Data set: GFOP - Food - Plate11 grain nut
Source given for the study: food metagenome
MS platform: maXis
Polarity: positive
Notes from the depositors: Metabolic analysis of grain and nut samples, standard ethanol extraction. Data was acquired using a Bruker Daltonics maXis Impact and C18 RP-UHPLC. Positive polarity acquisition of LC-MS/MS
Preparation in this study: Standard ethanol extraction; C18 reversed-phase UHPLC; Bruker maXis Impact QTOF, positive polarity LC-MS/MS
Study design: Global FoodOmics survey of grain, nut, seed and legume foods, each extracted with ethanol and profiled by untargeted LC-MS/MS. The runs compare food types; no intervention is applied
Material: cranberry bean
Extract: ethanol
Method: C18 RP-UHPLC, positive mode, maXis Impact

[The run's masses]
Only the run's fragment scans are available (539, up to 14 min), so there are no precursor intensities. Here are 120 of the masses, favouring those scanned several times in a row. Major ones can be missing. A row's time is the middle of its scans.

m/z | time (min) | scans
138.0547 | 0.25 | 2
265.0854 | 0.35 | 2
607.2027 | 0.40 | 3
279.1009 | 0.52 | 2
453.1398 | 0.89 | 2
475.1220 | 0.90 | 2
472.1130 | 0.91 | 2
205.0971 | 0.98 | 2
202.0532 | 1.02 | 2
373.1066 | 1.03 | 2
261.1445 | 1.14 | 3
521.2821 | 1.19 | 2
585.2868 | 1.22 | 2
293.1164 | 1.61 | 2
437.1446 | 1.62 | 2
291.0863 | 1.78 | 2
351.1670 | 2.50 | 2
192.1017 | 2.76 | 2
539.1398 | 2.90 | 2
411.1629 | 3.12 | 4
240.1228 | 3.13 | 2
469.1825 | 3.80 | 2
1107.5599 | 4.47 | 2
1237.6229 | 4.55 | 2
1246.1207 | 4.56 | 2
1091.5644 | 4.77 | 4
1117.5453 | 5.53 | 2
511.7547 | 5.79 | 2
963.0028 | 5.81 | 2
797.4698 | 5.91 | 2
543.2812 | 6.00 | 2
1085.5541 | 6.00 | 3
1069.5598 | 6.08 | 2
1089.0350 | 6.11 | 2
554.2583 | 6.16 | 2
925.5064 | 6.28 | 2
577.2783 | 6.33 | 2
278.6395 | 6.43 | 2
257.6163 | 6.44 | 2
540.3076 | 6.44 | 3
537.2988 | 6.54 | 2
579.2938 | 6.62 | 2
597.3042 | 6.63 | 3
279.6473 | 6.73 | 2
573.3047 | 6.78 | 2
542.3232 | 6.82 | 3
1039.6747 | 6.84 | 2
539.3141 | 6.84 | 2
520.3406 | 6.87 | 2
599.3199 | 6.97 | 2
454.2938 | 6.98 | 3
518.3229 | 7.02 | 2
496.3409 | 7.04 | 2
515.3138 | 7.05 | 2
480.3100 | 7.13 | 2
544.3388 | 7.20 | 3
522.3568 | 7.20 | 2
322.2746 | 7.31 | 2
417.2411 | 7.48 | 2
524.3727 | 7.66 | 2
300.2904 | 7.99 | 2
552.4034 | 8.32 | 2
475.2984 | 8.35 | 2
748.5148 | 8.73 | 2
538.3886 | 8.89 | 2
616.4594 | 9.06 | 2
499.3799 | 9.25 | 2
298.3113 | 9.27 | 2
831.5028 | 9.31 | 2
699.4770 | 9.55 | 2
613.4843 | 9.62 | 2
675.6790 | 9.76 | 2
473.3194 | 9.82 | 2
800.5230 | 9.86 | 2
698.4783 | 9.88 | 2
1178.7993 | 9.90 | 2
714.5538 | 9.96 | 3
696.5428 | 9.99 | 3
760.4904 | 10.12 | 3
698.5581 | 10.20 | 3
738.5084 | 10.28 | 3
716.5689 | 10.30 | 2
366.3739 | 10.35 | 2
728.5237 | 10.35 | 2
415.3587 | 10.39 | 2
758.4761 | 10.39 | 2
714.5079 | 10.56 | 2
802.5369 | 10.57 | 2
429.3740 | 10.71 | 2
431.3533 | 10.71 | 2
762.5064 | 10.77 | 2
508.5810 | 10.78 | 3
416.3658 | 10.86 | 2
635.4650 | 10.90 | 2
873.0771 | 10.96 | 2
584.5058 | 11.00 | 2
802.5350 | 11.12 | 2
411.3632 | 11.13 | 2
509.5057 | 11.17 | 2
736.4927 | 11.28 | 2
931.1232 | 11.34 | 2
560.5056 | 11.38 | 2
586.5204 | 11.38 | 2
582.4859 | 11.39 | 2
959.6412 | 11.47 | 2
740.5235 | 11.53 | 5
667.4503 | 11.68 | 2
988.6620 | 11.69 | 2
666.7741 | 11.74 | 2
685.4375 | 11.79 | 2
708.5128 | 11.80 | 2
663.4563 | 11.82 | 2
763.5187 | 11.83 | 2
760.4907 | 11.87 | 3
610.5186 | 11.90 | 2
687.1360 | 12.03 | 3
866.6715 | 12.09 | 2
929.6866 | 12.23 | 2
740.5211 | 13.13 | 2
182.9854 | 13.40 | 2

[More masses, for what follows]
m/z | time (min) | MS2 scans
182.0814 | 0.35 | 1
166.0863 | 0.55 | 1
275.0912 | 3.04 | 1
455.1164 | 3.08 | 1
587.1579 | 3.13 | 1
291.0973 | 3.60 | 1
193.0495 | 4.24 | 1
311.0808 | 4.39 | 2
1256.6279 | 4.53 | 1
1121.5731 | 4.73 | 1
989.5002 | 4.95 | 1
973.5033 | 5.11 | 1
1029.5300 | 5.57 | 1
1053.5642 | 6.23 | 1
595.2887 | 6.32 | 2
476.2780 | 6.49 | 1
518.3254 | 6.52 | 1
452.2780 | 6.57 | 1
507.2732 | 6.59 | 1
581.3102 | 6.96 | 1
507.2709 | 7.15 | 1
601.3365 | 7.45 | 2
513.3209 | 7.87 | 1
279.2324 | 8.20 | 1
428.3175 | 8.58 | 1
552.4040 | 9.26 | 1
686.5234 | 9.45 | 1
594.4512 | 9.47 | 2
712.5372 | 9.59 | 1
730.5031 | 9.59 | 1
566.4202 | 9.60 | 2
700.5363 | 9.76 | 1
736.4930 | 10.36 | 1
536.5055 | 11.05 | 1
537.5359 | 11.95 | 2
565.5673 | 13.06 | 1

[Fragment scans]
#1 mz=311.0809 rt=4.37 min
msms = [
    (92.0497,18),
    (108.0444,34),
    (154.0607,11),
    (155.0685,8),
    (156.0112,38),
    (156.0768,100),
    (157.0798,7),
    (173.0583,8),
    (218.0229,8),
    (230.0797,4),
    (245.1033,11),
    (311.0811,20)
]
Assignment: [M+H]+ of C12H14N4O4S, probably Sulfadimethoxine, COc1cc(NS(=O)(=O)c2ccc(N)cc2)nc(OC)n1. Estimated probability 0.79. Class: Benzene and substituted derivatives.
Peak formulas, by exact mass: 92.0497 C6H6N+ from *c1ccc(N)cc1; 108.0444 C6H6NO+; 154.0607 C6H8N3O2+ from *Nc1cc(OC)nc(OC)n1; 156.0112 C6H6NO2S+ from *S(=O)(=O)c1ccc(N)cc1; 156.0768 C6H10N3O2+ from *Nc1cc(OC)nc(OC)n1; 218.0229 C6H8N3O4S+ from *S(=O)(=O)Nc1cc(OC)nc(OC)n1; 245.1033 C12H13N4O2+ (loss of H2O2S); 311.0811 precursor
Candidates for C12H14N4O4S [M+H]+, with the chance of each: Sulfadimethoxine, COc1cc(NS(=O)(=O)c2ccc(N)cc2)nc(OC)n1 79%; sulphamoprine, COc1cc(OC)nc(NS(=O)(=O)c2ccc(N)cc2)n1 9%; Sulfadoxine, COc1ncnc(NS(=O)(=O)c2ccc(N)cc2)c1OC 5%; something else 7%

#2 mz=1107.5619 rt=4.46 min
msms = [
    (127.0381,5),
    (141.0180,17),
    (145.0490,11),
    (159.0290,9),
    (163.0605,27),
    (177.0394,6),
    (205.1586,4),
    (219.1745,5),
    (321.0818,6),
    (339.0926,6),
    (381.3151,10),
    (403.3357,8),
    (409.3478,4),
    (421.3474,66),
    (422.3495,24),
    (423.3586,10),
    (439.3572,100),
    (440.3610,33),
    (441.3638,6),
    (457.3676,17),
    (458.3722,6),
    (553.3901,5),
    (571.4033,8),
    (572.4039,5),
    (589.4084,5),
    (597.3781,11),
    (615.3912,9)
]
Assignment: [M+H]+ of C53H86O24; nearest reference CC1(C)CC2C3=CCC4C5(C)CCC(OC6OC(C(=O)O)C(O)C(O)C6OC6OC(CO)C(O)C(O)C6O)C(C)(CO)C5CCC4(C)C3(C)CCC2(C)C(OC2OCC(O)C(OC3OC(CO)C(O)C(O)C3O)C2O)C1O, or a close isomer. Compound class: Prenol lipids.
Peak formulas, by exact mass: 141.0180 C6H5O4+; 145.0490 C6H9O4+; 159.0290 C6H7O5+; 163.0605 C6H11O5+; 219.1745 C15H23O+; 321.0818 C12H17O10+; 339.0926 C12H19O11+; 381.3151 C27H41O+; 403.3357 C30H43+; 421.3474 C30H45O+; 439.3572 C30H47O2+; 457.3676 C30H49O3+; 615.3912 C36H55O8+

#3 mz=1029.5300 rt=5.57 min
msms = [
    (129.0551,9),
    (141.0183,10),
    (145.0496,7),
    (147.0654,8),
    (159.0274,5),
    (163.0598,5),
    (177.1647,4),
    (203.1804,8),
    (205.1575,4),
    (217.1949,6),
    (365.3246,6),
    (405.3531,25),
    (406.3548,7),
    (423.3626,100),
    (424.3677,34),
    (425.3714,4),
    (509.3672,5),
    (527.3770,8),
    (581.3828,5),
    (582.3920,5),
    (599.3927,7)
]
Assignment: [M+H]+ of C51H80O21; probably Pisumsaponin I, CC1OC(OC2C(OC3C(OC4CCC5(C)C(CCC6(C)C5CC=C5C7CC(C)(C)CC(OC(=O)CC(=O)O)C7(C)CCC56C)C4(C)CO)OC(C(=O)O)C(O)C3O)OC(CO)C(O)C2O)C(O)C(O)C1O or a near isomer. Estimated probability 0.80.
Peak formulas, by exact mass: 129.0551 C6H9O3+; 141.0183 C6H5O4+; 145.0496 C6H9O4+; 147.0654 C6H11O4+; 163.0598 C6H11O5+; 177.1647 C13H21+; 203.1804 C15H23+; 217.1949 C16H25+; 405.3531 C30H45+; 423.3626 C30H47O+; 509.3672 C26H53O9+; 581.3828 C36H53O6+; 599.3927 C36H55O7+
Candidates for C51H80O21 [M+H]+, with the chance of each: Pisumsaponin I, CC1OC(OC2C(OC3C(OC4CCC5(C)C(CCC6(C)C5CC=C5C7CC(C)(C)CC(OC(=O)CC(=O)O)C7(C)CCC56C)C4(C)CO)OC(C(=O)O)C(O)C3O)OC(CO)C(O)C2O)C(O)C(O)C1O 8%; 3-(4'O-Malonyl)Rha(1-2)Gal(1-2)GluA-Soyasaponenol B( NMR), CC1OC(OC2C(OC3C(OC4CCC5(C)C(CCC6(C)C5CC=C5C7CC(C)(C)CC(O)C7(C)CCC56C)C4(C)CO)OC(C(=O)O)C(O)C3O)OC(CO)C(O)C2O)C(O)C(O)C1OC(=O)CC(=O)O 6%; something else 86%

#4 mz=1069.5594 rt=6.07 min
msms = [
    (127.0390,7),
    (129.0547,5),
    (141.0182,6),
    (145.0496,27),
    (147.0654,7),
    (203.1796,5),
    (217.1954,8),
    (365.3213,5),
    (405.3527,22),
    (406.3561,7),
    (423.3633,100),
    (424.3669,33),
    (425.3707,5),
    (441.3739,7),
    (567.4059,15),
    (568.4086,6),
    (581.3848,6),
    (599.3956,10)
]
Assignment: [M+H]+ of C54H84O21; probably Soyasaponin bg, CC1=C(O)C(=O)CC(OC2CC(C)(C)CC3C4=CCC5C6(C)CCC(OC7OC(C(=O)O)C(O)C(O)C7OC7OC(CO)C(O)C(O)C7OC7OC(C)C(O)C(O)C7O)C(C)(CO)C6CCC5(C)C4(C)CCC23C)O1 or a near isomer. Estimated probability 0.72.
Peak formulas, by exact mass: 127.0390 C6H7O3+; 129.0547 C6H9O3+; 141.0182 C6H5O4+; 145.0496 C6H9O4+; 147.0654 C6H11O4+; 203.1796 C15H23+; 217.1954 C16H25+; 365.3213 C27H41+; 405.3527 C30H45+; 423.3633 C30H47O+; 441.3739 C30H49O2+; 599.3956 C36H55O7+

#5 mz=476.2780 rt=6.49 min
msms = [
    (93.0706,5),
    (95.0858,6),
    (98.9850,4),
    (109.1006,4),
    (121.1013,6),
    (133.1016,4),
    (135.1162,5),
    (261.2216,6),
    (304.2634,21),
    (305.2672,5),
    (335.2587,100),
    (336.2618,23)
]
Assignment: Fragments are those of a lysophosphatidylethanolamine. Mass fits LPE 18:3, C23H42NO7P, as [M+H]+.
Peak formulas, by exact mass: 93.0706 C7H9+; 95.0858 C7H11+; 98.9850 H4O4P+; 109.1006 C8H13+; 121.1013 C9H13+; 133.1016 C10H13+; 135.1162 C10H15+; 261.2216 C18H29O+; 304.2634 C20H34NO+; 335.2587 C21H35O3+

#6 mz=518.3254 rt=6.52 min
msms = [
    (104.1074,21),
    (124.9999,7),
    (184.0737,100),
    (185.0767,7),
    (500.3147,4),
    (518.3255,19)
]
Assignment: Lipid: LPC 18:3 (C26H48NO7P, [M+H]+). The chain is known only by its carbons and double bonds.
Peak formulas, by exact mass: 104.1074 C5H14NO+; 124.9999 C2H6O4P+; 184.0737 C5H15NO4P+; 500.3147 C26H47NO6P+ (loss of H2O); 518.3255 precursor

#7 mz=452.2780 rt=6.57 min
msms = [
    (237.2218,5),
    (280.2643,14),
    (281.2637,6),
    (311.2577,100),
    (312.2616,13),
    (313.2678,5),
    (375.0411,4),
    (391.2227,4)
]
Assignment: Level 3: LPE 16:1 | C21H42NO7P | [M+H]+.
Peak formulas, by exact mass: 237.2218 C16H29O+; 280.2643 C18H34NO+; 311.2577 C19H35O3+; 391.2227 C19H36O6P+ (loss of C2H7NO)

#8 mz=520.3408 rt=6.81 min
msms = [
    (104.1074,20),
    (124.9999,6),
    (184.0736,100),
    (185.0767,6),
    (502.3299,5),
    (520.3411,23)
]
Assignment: Lipid: LPC 18:2 (C26H50NO7P, [M+H]+). Double-bond position and branching are not determined.
Peak formulas, by exact mass: 104.1074 C5H14NO+; 124.9999 C2H6O4P+; 184.0736 C5H15NO4P+; 502.3299 C26H49NO6P+ (loss of H2O); 520.3411 precursor

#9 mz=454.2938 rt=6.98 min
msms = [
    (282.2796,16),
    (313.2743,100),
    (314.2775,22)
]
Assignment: [M+H]+ of LPE 16:0, C21H44NO7P (rule-based lipid annotation). Branching and the place of the chain on the backbone are not determined.
Peak formulas, by exact mass: 282.2796 C18H36NO+; 313.2743 C19H37O3+

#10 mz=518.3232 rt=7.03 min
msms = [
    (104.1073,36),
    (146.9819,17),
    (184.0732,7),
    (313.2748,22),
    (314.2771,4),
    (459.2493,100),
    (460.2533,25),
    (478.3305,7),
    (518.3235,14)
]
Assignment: Level 3: C24H50NO7P | [M+Na]+ | LPC 16:0 or isomer. Branching and the place of the chain on the backbone are not determined. Compound class: lysophosphatidylcholine.
Peak formulas, by exact mass: 104.1073 C5H14NO+; 146.9819 C2H5NaO4P+; 313.2748 C19H37O3+; 459.2493 C21H41NaO7P+ (loss of C3H9N)

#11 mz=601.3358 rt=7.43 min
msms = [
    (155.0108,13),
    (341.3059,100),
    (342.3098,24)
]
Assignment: Probably LPI 18:0, C27H53O12P, as [M+H]+. Estimated probability 0.78.
Peak formulas, by exact mass: 155.0108 C3H8O5P+; 341.3059 C21H41O3+

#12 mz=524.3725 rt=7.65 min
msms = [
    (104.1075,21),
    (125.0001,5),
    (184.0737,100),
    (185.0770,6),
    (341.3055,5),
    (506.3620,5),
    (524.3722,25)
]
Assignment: Level 3: LPC 18:0 | C26H54NO7P | [M+H]+. Branching and the place of the chain on the backbone are not determined.
Peak formulas, by exact mass: 104.1075 C5H14NO+; 125.0001 C2H6O4P+; 184.0737 C5H15NO4P+; 341.3055 C21H41O3+; 506.3620 C26H53NO6P+ (loss of H2O); 524.3722 precursor

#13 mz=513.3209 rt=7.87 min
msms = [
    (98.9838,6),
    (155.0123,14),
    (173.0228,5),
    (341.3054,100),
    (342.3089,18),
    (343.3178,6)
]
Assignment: Probably LPG 18:0, C24H49O9P, as [M+H]+. Estimated probability 0.74.
Peak formulas, by exact mass: 98.9838 H4O4P+; 341.3054 C21H41O3+

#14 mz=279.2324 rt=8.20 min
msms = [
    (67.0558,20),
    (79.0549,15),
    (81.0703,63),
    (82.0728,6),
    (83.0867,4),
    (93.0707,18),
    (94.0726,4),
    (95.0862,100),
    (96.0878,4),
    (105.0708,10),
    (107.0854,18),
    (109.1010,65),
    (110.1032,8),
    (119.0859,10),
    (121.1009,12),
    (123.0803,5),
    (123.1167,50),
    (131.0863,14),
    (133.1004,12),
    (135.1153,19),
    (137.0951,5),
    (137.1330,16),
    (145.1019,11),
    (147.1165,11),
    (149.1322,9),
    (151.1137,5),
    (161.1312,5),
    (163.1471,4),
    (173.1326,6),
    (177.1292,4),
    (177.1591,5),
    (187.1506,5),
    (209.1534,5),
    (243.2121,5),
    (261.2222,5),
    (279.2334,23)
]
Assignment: FA 18:3, C18H30O2, [M+H]+ (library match). The chain is known only by its carbons and double bonds.
Peak formulas, by exact mass: 79.0549 C6H7+; 81.0703 C6H9+; 93.0707 C7H9+; 95.0862 C7H11+; 105.0708 C8H9+; 107.0854 C8H11+; 109.1010 C8H13+; 119.0859 C9H11+; 121.1009 C9H13+; 123.0803 C8H11O+; 123.1167 C9H15+; 131.0863 C10H11+; 133.1004 C10H13+; 137.1330 C10H17+; 145.1019 C11H13+; 147.1165 C11H15+; 149.1322 C11H17+; 209.1534 C13H21O2+ (loss of C5H10); 243.2121 C18H27+ (loss of 2 H2O); 261.2222 C18H29O+ (loss of H2O); 279.2334 precursor

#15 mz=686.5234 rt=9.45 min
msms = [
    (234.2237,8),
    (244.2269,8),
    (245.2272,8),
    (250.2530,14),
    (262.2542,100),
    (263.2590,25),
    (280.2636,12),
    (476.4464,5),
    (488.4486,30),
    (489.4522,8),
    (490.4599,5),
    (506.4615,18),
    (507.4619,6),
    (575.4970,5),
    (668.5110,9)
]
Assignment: Tentatively the lipid HexCer 32:2;O3 (C38H71NO9, [M+H]+). Estimated probability 0.62.
Peak formulas, by exact mass: 244.2269 C14H30NO2+; 245.2272 C18H29+; 250.2530 C17H32N+; 262.2542 C18H32N+; 280.2636 C18H34NO+; 476.4464 C31H58NO2+; 488.4486 C32H58NO2+; 490.4599 C32H60NO2+; 668.5110 C38H70NO8+ (loss of H2O)

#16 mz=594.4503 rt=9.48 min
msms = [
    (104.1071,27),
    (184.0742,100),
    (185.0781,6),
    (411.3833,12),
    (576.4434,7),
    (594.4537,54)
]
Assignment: Fragments are those of a lysophosphatidylcholine. Mass fits LPC 23:0, C31H64NO7P, as [M+H]+. Branching and the place of the chain on the backbone are not determined.
Peak formulas, by exact mass: 104.1071 C5H14NO+; 184.0742 C5H15NO4P+; 411.3833 C26H51O3+; 594.4537 precursor

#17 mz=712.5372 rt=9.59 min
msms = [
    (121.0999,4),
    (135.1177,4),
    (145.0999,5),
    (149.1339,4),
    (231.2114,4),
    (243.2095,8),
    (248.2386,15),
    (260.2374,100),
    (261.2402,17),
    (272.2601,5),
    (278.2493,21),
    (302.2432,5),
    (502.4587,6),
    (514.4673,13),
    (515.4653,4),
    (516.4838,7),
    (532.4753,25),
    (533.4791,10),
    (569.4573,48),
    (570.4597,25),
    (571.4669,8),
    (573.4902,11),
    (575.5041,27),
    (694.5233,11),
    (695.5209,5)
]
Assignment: Tentatively the lipid HexCer 34:3;O3 (C40H73NO9, [M+H]+). Estimated probability 0.57.
Peak formulas, by exact mass: 135.1177 C10H15+; 231.2114 C17H27+; 248.2386 C17H30N+; 260.2374 C18H30N+; 272.2601 C16H34NO2+; 278.2493 C18H32NO+; 515.4653 C31H63O5+; 532.4753 C34H62NO3+; 569.4573 C37H61O4+; 573.4902 C37H65O4+; 575.5041 C37H67O4+; 694.5233 C40H72NO8+ (loss of H2O)

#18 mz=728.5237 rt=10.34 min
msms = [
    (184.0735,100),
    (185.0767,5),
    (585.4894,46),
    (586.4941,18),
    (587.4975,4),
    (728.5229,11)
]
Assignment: phosphatidylcholine; PC 32:3; C40H74NO8P; [M+H]+.
Peak formulas, by exact mass: 184.0735 C5H15NO4P+; 585.4894 C38H65O4+; 728.5229 precursor

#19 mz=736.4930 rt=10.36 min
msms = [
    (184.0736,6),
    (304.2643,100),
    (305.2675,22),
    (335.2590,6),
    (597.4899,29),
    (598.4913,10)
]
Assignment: [M+H]+ of C41H70NO8P; probably LNAPE 36:6|LNAPE 18:3/N-18:3, CCC=CCC=CCC=CCCCCCCCC(=O)NCCOP(=O)(O)OCC(O)COC(=O)CCCCCCCC=CCC=CCC=CCC or a near isomer. Estimated probability 0.78.
Peak formulas, by exact mass: 184.0736 C5H15NO4P+; 304.2643 C20H34NO+; 335.2590 C21H35O3+; 597.4899 C39H65O4+

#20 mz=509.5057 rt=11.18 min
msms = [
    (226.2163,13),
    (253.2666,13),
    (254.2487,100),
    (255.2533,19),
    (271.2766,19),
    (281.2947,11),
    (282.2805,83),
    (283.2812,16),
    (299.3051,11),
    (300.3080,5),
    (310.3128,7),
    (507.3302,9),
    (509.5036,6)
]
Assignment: Tentatively N-[2-(tetradecanoylamino)ethyl]hexadecanamide, CCCCCCCCCCCCCCCC(=O)NCCNC(=O)CCCCCCCCCCCCC or a related isomer (C32H64N2O2, [M+H]+). Estimated probability 0.50. Class: Fatty Acyls.
Peak formulas, by exact mass: 226.2163 C14H28NO+; 254.2487 C16H32NO+; 281.2947 C18H37N2+; 282.2805 C18H36NO+; 299.3051 C18H39N2O+; 310.3128 C20H40NO+; 509.5036 precursor

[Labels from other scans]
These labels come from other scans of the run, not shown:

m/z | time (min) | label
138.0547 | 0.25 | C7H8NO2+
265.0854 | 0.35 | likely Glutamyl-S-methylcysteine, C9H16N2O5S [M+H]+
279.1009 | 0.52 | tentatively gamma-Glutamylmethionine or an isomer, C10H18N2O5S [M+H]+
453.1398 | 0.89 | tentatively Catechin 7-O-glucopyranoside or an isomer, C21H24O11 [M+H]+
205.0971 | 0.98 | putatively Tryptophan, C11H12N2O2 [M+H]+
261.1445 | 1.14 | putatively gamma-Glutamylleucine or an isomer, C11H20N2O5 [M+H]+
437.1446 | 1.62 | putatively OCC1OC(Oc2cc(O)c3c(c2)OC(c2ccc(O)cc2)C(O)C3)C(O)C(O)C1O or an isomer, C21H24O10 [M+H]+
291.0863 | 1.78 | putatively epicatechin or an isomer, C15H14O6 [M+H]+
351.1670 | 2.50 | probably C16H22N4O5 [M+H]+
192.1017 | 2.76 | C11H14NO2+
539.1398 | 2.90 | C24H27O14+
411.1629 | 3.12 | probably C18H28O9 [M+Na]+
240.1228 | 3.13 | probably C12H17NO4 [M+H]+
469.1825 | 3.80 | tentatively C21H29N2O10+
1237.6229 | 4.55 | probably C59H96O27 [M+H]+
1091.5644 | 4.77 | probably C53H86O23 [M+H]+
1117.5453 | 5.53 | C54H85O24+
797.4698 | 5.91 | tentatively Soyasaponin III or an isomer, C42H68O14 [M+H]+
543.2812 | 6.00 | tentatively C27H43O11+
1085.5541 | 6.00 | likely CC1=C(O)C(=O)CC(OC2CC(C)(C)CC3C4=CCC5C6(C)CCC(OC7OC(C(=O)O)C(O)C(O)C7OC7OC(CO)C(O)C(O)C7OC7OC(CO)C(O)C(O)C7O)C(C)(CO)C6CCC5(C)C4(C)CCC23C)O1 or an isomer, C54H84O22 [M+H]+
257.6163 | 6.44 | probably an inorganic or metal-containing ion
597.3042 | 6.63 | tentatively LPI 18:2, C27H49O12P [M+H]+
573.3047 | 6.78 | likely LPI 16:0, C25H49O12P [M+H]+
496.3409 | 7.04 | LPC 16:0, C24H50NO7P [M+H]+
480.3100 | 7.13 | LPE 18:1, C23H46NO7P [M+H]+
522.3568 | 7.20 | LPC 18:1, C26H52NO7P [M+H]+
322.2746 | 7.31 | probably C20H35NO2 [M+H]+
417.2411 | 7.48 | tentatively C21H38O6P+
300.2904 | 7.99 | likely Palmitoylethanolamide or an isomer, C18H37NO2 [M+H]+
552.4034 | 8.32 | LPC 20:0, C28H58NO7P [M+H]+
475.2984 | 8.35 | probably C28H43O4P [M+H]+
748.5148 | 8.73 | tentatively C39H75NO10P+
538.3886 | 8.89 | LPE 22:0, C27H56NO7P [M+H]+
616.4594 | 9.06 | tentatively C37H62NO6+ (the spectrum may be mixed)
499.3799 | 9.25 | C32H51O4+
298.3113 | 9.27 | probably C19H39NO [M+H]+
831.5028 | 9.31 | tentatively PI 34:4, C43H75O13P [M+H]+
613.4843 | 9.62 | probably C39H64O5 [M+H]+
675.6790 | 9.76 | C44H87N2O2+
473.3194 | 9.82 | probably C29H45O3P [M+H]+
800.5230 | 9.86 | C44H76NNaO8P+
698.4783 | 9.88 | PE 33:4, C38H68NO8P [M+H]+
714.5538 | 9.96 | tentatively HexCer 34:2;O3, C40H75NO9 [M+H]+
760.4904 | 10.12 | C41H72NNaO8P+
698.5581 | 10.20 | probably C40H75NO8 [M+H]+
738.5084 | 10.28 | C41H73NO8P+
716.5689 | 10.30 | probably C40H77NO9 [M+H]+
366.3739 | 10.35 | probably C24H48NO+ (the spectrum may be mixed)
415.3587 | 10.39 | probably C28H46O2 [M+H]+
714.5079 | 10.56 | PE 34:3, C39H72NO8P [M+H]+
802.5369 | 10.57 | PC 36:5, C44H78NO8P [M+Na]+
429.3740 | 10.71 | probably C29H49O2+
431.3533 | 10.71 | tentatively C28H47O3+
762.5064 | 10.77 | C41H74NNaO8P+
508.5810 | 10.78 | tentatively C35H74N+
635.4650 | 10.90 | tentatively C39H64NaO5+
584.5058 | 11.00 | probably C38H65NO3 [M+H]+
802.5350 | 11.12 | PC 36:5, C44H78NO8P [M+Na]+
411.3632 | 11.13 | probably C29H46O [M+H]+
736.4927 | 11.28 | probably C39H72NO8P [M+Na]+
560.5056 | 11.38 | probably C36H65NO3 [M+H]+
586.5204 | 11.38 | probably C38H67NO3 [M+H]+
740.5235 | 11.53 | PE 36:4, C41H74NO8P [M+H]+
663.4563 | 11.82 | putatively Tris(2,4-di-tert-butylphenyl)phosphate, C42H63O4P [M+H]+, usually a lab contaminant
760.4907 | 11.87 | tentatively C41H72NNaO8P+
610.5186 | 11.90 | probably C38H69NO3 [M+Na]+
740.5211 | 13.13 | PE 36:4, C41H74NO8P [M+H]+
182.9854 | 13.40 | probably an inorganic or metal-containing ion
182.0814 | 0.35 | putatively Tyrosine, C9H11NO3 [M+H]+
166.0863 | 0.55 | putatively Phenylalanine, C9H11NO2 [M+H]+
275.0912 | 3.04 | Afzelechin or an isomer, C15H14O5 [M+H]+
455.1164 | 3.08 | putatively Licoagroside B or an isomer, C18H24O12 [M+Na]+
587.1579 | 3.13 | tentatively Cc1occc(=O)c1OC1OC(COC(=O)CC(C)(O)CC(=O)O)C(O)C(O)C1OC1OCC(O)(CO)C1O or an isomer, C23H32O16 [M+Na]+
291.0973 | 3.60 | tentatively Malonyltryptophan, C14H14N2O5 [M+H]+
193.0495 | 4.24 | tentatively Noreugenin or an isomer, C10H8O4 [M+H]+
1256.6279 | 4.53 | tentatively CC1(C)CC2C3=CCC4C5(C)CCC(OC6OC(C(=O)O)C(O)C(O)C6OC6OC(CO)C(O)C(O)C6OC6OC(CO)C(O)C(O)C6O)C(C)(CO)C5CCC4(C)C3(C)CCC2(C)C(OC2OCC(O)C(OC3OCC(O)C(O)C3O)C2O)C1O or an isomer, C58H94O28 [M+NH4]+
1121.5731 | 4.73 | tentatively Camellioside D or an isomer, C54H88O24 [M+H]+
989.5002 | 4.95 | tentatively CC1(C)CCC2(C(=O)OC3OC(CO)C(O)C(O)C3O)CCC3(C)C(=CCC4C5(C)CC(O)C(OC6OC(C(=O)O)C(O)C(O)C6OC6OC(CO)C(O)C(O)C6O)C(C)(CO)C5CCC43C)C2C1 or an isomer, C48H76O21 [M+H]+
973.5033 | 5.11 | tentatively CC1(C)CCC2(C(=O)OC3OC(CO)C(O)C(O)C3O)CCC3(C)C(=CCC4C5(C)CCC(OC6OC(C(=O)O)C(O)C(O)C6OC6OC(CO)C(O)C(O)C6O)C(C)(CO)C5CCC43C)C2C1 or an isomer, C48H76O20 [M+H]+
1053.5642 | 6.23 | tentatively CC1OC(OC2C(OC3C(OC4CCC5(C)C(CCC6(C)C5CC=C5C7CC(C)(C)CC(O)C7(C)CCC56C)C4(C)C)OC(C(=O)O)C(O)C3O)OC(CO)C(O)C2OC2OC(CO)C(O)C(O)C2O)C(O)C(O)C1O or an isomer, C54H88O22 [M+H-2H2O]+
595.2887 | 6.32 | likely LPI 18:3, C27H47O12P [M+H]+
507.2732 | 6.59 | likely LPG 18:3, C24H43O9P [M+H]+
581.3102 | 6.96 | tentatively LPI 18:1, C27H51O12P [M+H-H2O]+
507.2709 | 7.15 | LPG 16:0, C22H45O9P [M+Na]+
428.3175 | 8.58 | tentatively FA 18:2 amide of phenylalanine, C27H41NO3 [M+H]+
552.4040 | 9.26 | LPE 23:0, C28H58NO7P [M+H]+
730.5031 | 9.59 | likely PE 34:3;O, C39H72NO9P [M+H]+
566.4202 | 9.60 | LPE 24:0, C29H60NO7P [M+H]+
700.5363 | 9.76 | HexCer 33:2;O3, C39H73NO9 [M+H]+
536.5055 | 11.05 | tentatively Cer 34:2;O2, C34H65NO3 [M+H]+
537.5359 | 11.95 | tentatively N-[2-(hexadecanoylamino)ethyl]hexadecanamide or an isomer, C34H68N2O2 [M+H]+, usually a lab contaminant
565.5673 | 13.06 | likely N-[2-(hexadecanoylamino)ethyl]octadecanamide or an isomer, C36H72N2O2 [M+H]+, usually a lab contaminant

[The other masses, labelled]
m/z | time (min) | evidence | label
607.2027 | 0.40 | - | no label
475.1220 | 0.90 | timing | probably [M+Na]+ of the molecule that gives 453.1398 (tentatively Catechin 7-O-glucopyranoside or an isomer)
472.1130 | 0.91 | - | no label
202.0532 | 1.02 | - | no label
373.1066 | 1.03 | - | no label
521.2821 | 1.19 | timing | probably [2M+H]+ of the molecule that gives 261.1445 (putatively gamma-Glutamylleucine or an isomer)
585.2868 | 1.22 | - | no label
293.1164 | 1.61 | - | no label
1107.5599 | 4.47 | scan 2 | tentatively CC1(C)CC2C3=CCC4C5(C)CCC(OC6OC(C(=O)O)C(O)C(O)C6OC6OC(CO)C(O)C(O)C6O)C(C)(CO)C5CCC4(C)C3(C)CCC2(C)C(OC2OCC(O)C(OC3OC(CO)C(O)C(O)C3O)C2O)C1O or an isomer, C53H86O24 [M+H]+
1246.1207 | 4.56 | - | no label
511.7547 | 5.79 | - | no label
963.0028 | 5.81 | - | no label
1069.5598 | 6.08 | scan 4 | likely Soyasaponin bg or an isomer, C54H84O21 [M+H]+
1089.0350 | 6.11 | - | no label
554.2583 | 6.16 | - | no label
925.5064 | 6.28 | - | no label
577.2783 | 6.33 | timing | probably [M+H-H2O]+ of the molecule that gives 595.2887 (likely LPI 18:3)
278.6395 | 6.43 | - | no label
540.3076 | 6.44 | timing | probably [M+Na]+ of the molecule that gives 518.3254 (LPC 18:3)
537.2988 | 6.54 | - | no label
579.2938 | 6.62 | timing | probably [M+H-H2O]+ of the molecule that gives 597.3042 (tentatively LPI 18:2)
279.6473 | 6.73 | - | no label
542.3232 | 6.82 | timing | probably [M+Na]+ of the molecule that gives 520.3406 (LPC 18:2)
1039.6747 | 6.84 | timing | probably [2M+H]+ of the molecule that gives 520.3406 (LPC 18:2)
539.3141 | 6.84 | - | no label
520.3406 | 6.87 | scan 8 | LPC 18:2, C26H50NO7P [M+H]+
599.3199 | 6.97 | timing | probably [M+H]+ of the molecule that gives 581.3102 (tentatively LPI 18:1)
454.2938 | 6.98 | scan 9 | LPE 16:0, C21H44NO7P [M+H]+
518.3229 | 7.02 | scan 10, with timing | probably [M+Na]+ of the molecule that gives 496.3409 (LPC 16:0)
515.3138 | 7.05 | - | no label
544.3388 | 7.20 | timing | probably [M+Na]+ of the molecule that gives 522.3568 (LPC 18:1)
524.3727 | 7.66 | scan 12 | LPC 18:0, C26H54NO7P [M+H]+
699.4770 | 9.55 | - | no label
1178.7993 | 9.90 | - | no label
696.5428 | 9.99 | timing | probably [M+H-H2O]+ of the molecule that gives 714.5538 (tentatively HexCer 34:2;O3)
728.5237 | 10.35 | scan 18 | PC 32:3, C40H74NO8P [M+H]+
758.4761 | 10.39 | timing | probably [M+Na]+ of the molecule that gives 736.4930 (likely LNAPE 36:6|LNAPE 18:3/N-18:3 or an isomer)
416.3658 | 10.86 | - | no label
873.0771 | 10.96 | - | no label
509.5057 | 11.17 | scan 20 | tentatively N-[2-(tetradecanoylamino)ethyl]hexadecanamide or an isomer, C32H64N2O2 [M+H]+, usually a lab contaminant
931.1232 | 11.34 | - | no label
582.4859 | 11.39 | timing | probably [M+Na]+ of the molecule that gives 560.5056 (C36H65NO3)
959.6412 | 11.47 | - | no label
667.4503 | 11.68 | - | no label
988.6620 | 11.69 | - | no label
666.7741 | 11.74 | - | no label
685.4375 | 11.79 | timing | probably [M+Na]+ of the molecule that gives 663.4563 (putatively Tris(2,4-di-tert-butylphenyl)phosphate), usually a lab contaminant
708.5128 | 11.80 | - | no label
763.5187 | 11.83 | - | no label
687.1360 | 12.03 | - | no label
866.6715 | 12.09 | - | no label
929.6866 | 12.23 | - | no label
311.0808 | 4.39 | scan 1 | likely Sulfadimethoxine, C12H14N4O4S [M+H]+, often an added standard
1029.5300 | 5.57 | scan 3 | likely Pisumsaponin I or an isomer, C51H80O21 [M+H]+
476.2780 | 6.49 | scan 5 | LPE 18:3, C23H42NO7P [M+H]+
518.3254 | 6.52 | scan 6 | LPC 18:3, C26H48NO7P [M+H]+
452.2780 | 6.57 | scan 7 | LPE 16:1, C21H42NO7P [M+H]+
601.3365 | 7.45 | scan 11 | likely LPI 18:0, C27H53O12P [M+H]+
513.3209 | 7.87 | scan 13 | likely LPG 18:0, C24H49O9P [M+H]+
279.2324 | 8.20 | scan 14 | putatively FA 18:3, C18H30O2 [M+H]+
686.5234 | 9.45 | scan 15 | tentatively HexCer 32:2;O3, C38H71NO9 [M+H]+
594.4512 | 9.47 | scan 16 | LPC 23:0, C31H64NO7P [M+H]+
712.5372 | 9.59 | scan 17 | tentatively HexCer 34:3;O3, C40H73NO9 [M+H]+
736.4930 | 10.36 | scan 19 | likely LNAPE 36:6|LNAPE 18:3/N-18:3 or an isomer, C41H70NO8P [M+H]+

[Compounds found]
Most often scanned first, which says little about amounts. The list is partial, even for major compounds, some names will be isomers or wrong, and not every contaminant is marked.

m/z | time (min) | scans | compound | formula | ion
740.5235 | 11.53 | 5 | PE 36:4 | C41H74NO8P | [M+H]+
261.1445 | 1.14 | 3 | putatively gamma-Glutamylleucine or an isomer | C11H20N2O5 | [M+H]+
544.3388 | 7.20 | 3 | LPC 18:1 | C26H52NO7P | probably [M+Na]+
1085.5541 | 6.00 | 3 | likely CC1=C(O)C(=O)CC(OC2CC(C)(C)CC3C4=CCC5C6(C)CCC(OC7OC(C(=O)O)C(O)C(O)C7OC7OC(CO)C(O)C(O)C7OC7OC(CO)C(O)C(O)C7O)C(C)(CO)C6CCC5(C)C4(C)CCC23C)O1 or an isomer | C54H84O22 | [M+H]+
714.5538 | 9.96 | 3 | tentatively HexCer 34:2;O3 | C40H75NO9 | [M+H]+
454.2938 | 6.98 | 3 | LPE 16:0 | C21H44NO7P | [M+H]+
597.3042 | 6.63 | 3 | tentatively LPI 18:2 | C27H49O12P | [M+H]+
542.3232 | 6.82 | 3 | LPC 18:2 | C26H50NO7P | probably [M+Na]+
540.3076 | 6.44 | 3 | LPC 18:3 | C26H48NO7P | probably [M+Na]+
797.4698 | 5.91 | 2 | tentatively Soyasaponin III or an isomer | C42H68O14 | [M+H]+
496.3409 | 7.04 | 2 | LPC 16:0 | C24H50NO7P | [M+H]+
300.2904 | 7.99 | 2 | likely Palmitoylethanolamide or an isomer | C18H37NO2 | [M+H]+
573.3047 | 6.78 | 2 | likely LPI 16:0 | C25H49O12P | [M+H]+
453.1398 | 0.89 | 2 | tentatively Catechin 7-O-glucopyranoside or an isomer | C21H24O11 | [M+H]+
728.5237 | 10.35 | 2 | PC 32:3 | C40H74NO8P | [M+H]+
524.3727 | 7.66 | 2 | LPC 18:0 | C26H54NO7P | [M+H]+
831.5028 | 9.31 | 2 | tentatively PI 34:4 | C43H75O13P | [M+H]+
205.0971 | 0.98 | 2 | putatively Tryptophan | C11H12N2O2 | [M+H]+
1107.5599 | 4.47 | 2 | tentatively CC1(C)CC2C3=CCC4C5(C)CCC(OC6OC(C(=O)O)C(O)C(O)C6OC6OC(CO)C(O)C(O)C6O)C(C)(CO)C5CCC4(C)C3(C)CCC2(C)C(OC2OCC(O)C(OC3OC(CO)C(O)C(O)C3O)C2O)C1O or an isomer | C53H86O24 | [M+H]+
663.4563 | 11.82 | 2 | putatively Tris(2,4-di-tert-butylphenyl)phosphate, usually a lab contaminant | C42H63O4P | [M+H]+
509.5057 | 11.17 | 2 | tentatively N-[2-(tetradecanoylamino)ethyl]hexadecanamide or an isomer, usually a lab contaminant | C32H64N2O2 | [M+H]+
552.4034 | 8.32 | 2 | LPC 20:0 | C28H58NO7P | [M+H]+
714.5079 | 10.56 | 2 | PE 34:3 | C39H72NO8P | [M+H]+
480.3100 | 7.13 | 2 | LPE 18:1 | C23H46NO7P | [M+H]+
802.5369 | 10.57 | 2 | PC 36:5 | C44H78NO8P | [M+Na]+
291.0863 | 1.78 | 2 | putatively epicatechin or an isomer | C15H14O6 | [M+H]+
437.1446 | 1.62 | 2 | putatively OCC1OC(Oc2cc(O)c3c(c2)OC(c2ccc(O)cc2)C(O)C3)C(O)C(O)C1O or an isomer | C21H24O10 | [M+H]+
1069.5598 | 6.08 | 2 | likely Soyasaponin bg or an isomer | C54H84O21 | [M+H]+
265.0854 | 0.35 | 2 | likely Glutamyl-S-methylcysteine | C9H16N2O5S | [M+H]+
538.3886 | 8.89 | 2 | LPE 22:0 | C27H56NO7P | [M+H]+
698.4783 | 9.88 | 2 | PE 33:4 | C38H68NO8P | [M+H]+
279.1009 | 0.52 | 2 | tentatively gamma-Glutamylmethionine or an isomer | C10H18N2O5S | [M+H]+
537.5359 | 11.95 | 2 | tentatively N-[2-(hexadecanoylamino)ethyl]hexadecanamide or an isomer, usually a lab contaminant | C34H68N2O2 | [M+H]+
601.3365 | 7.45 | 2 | likely LPI 18:0 | C27H53O12P | [M+H]+
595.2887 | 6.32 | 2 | likely LPI 18:3 | C27H47O12P | [M+H]+
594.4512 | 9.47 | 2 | LPC 23:0 | C31H64NO7P | [M+H]+
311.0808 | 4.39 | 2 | likely Sulfadimethoxine, often an added standard | C12H14N4O4S | [M+H]+
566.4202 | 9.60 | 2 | LPE 24:0 | C29H60NO7P | [M+H]+
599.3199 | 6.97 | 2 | tentatively LPI 18:1 | C27H51O12P | probably [M+H]+
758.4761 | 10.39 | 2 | likely LNAPE 36:6|LNAPE 18:3/N-18:3 or an isomer | C41H70NO8P | probably [M+Na]+
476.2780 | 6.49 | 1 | LPE 18:3 | C23H42NO7P | [M+H]+
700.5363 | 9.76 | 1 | HexCer 33:2;O3 | C39H73NO9 | [M+H]+
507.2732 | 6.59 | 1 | likely LPG 18:3 | C24H43O9P | [M+H]+
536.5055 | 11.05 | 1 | tentatively Cer 34:2;O2 | C34H65NO3 | [M+H]+
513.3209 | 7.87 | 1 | likely LPG 18:0 | C24H49O9P | [M+H]+
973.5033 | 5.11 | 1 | tentatively CC1(C)CCC2(C(=O)OC3OC(CO)C(O)C(O)C3O)CCC3(C)C(=CCC4C5(C)CCC(OC6OC(C(=O)O)C(O)C(O)C6OC6OC(CO)C(O)C(O)C6O)C(C)(CO)C5CCC43C)C2C1 or an isomer | C48H76O20 | [M+H]+
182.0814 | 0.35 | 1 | putatively Tyrosine | C9H11NO3 | [M+H]+
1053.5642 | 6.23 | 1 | tentatively CC1OC(OC2C(OC3C(OC4CCC5(C)C(CCC6(C)C5CC=C5C7CC(C)(C)CC(O)C7(C)CCC56C)C4(C)C)OC(C(=O)O)C(O)C3O)OC(CO)C(O)C2OC2OC(CO)C(O)C(O)C2O)C(O)C(O)C1O or an isomer | C54H88O22 | [M+H-2H2O]+
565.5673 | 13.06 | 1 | likely N-[2-(hexadecanoylamino)ethyl]octadecanamide or an isomer, usually a lab contaminant | C36H72N2O2 | [M+H]+
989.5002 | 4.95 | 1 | tentatively CC1(C)CCC2(C(=O)OC3OC(CO)C(O)C(O)C3O)CCC3(C)C(=CCC4C5(C)CC(O)C(OC6OC(C(=O)O)C(O)C(O)C6OC6OC(CO)C(O)C(O)C6O)C(C)(CO)C5CCC43C)C2C1 or an isomer | C48H76O21 | [M+H]+
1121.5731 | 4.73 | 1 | tentatively Camellioside D or an isomer | C54H88O24 | [M+H]+
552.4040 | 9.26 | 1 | LPE 23:0 | C28H58NO7P | [M+H]+
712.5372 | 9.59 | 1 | tentatively HexCer 34:3;O3 | C40H73NO9 | [M+H]+
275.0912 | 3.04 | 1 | Afzelechin or an isomer | C15H14O5 | [M+H]+
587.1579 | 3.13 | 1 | tentatively Cc1occc(=O)c1OC1OC(COC(=O)CC(C)(O)CC(=O)O)C(O)C(O)C1OC1OCC(O)(CO)C1O or an isomer | C23H32O16 | [M+Na]+
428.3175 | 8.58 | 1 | tentatively FA 18:2 amide of phenylalanine | C27H41NO3 | [M+H]+
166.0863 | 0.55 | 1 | putatively Phenylalanine | C9H11NO2 | [M+H]+
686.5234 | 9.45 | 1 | tentatively HexCer 32:2;O3 | C38H71NO9 | [M+H]+
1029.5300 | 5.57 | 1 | likely Pisumsaponin I or an isomer | C51H80O21 | [M+H]+
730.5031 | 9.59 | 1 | likely PE 34:3;O | C39H72NO9P | [M+H]+
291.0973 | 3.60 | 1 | tentatively Malonyltryptophan | C14H14N2O5 | [M+H]+
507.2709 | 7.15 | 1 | LPG 16:0 | C22H45O9P | [M+Na]+
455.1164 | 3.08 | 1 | putatively Licoagroside B or an isomer | C18H24O12 | [M+Na]+
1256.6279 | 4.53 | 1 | tentatively CC1(C)CC2C3=CCC4C5(C)CCC(OC6OC(C(=O)O)C(O)C(O)C6OC6OC(CO)C(O)C(O)C6OC6OC(CO)C(O)C(O)C6O)C(C)(CO)C5CCC4(C)C3(C)CCC2(C)C(OC2OCC(O)C(OC3OCC(O)C(O)C3O)C2O)C1O or an isomer | C58H94O28 | [M+NH4]+
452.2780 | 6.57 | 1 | LPE 16:1 | C21H42NO7P | [M+H]+
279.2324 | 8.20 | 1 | putatively FA 18:3 | C18H30O2 | [M+H]+
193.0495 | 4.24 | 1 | tentatively Noreugenin or an isomer | C10H8O4 | [M+H]+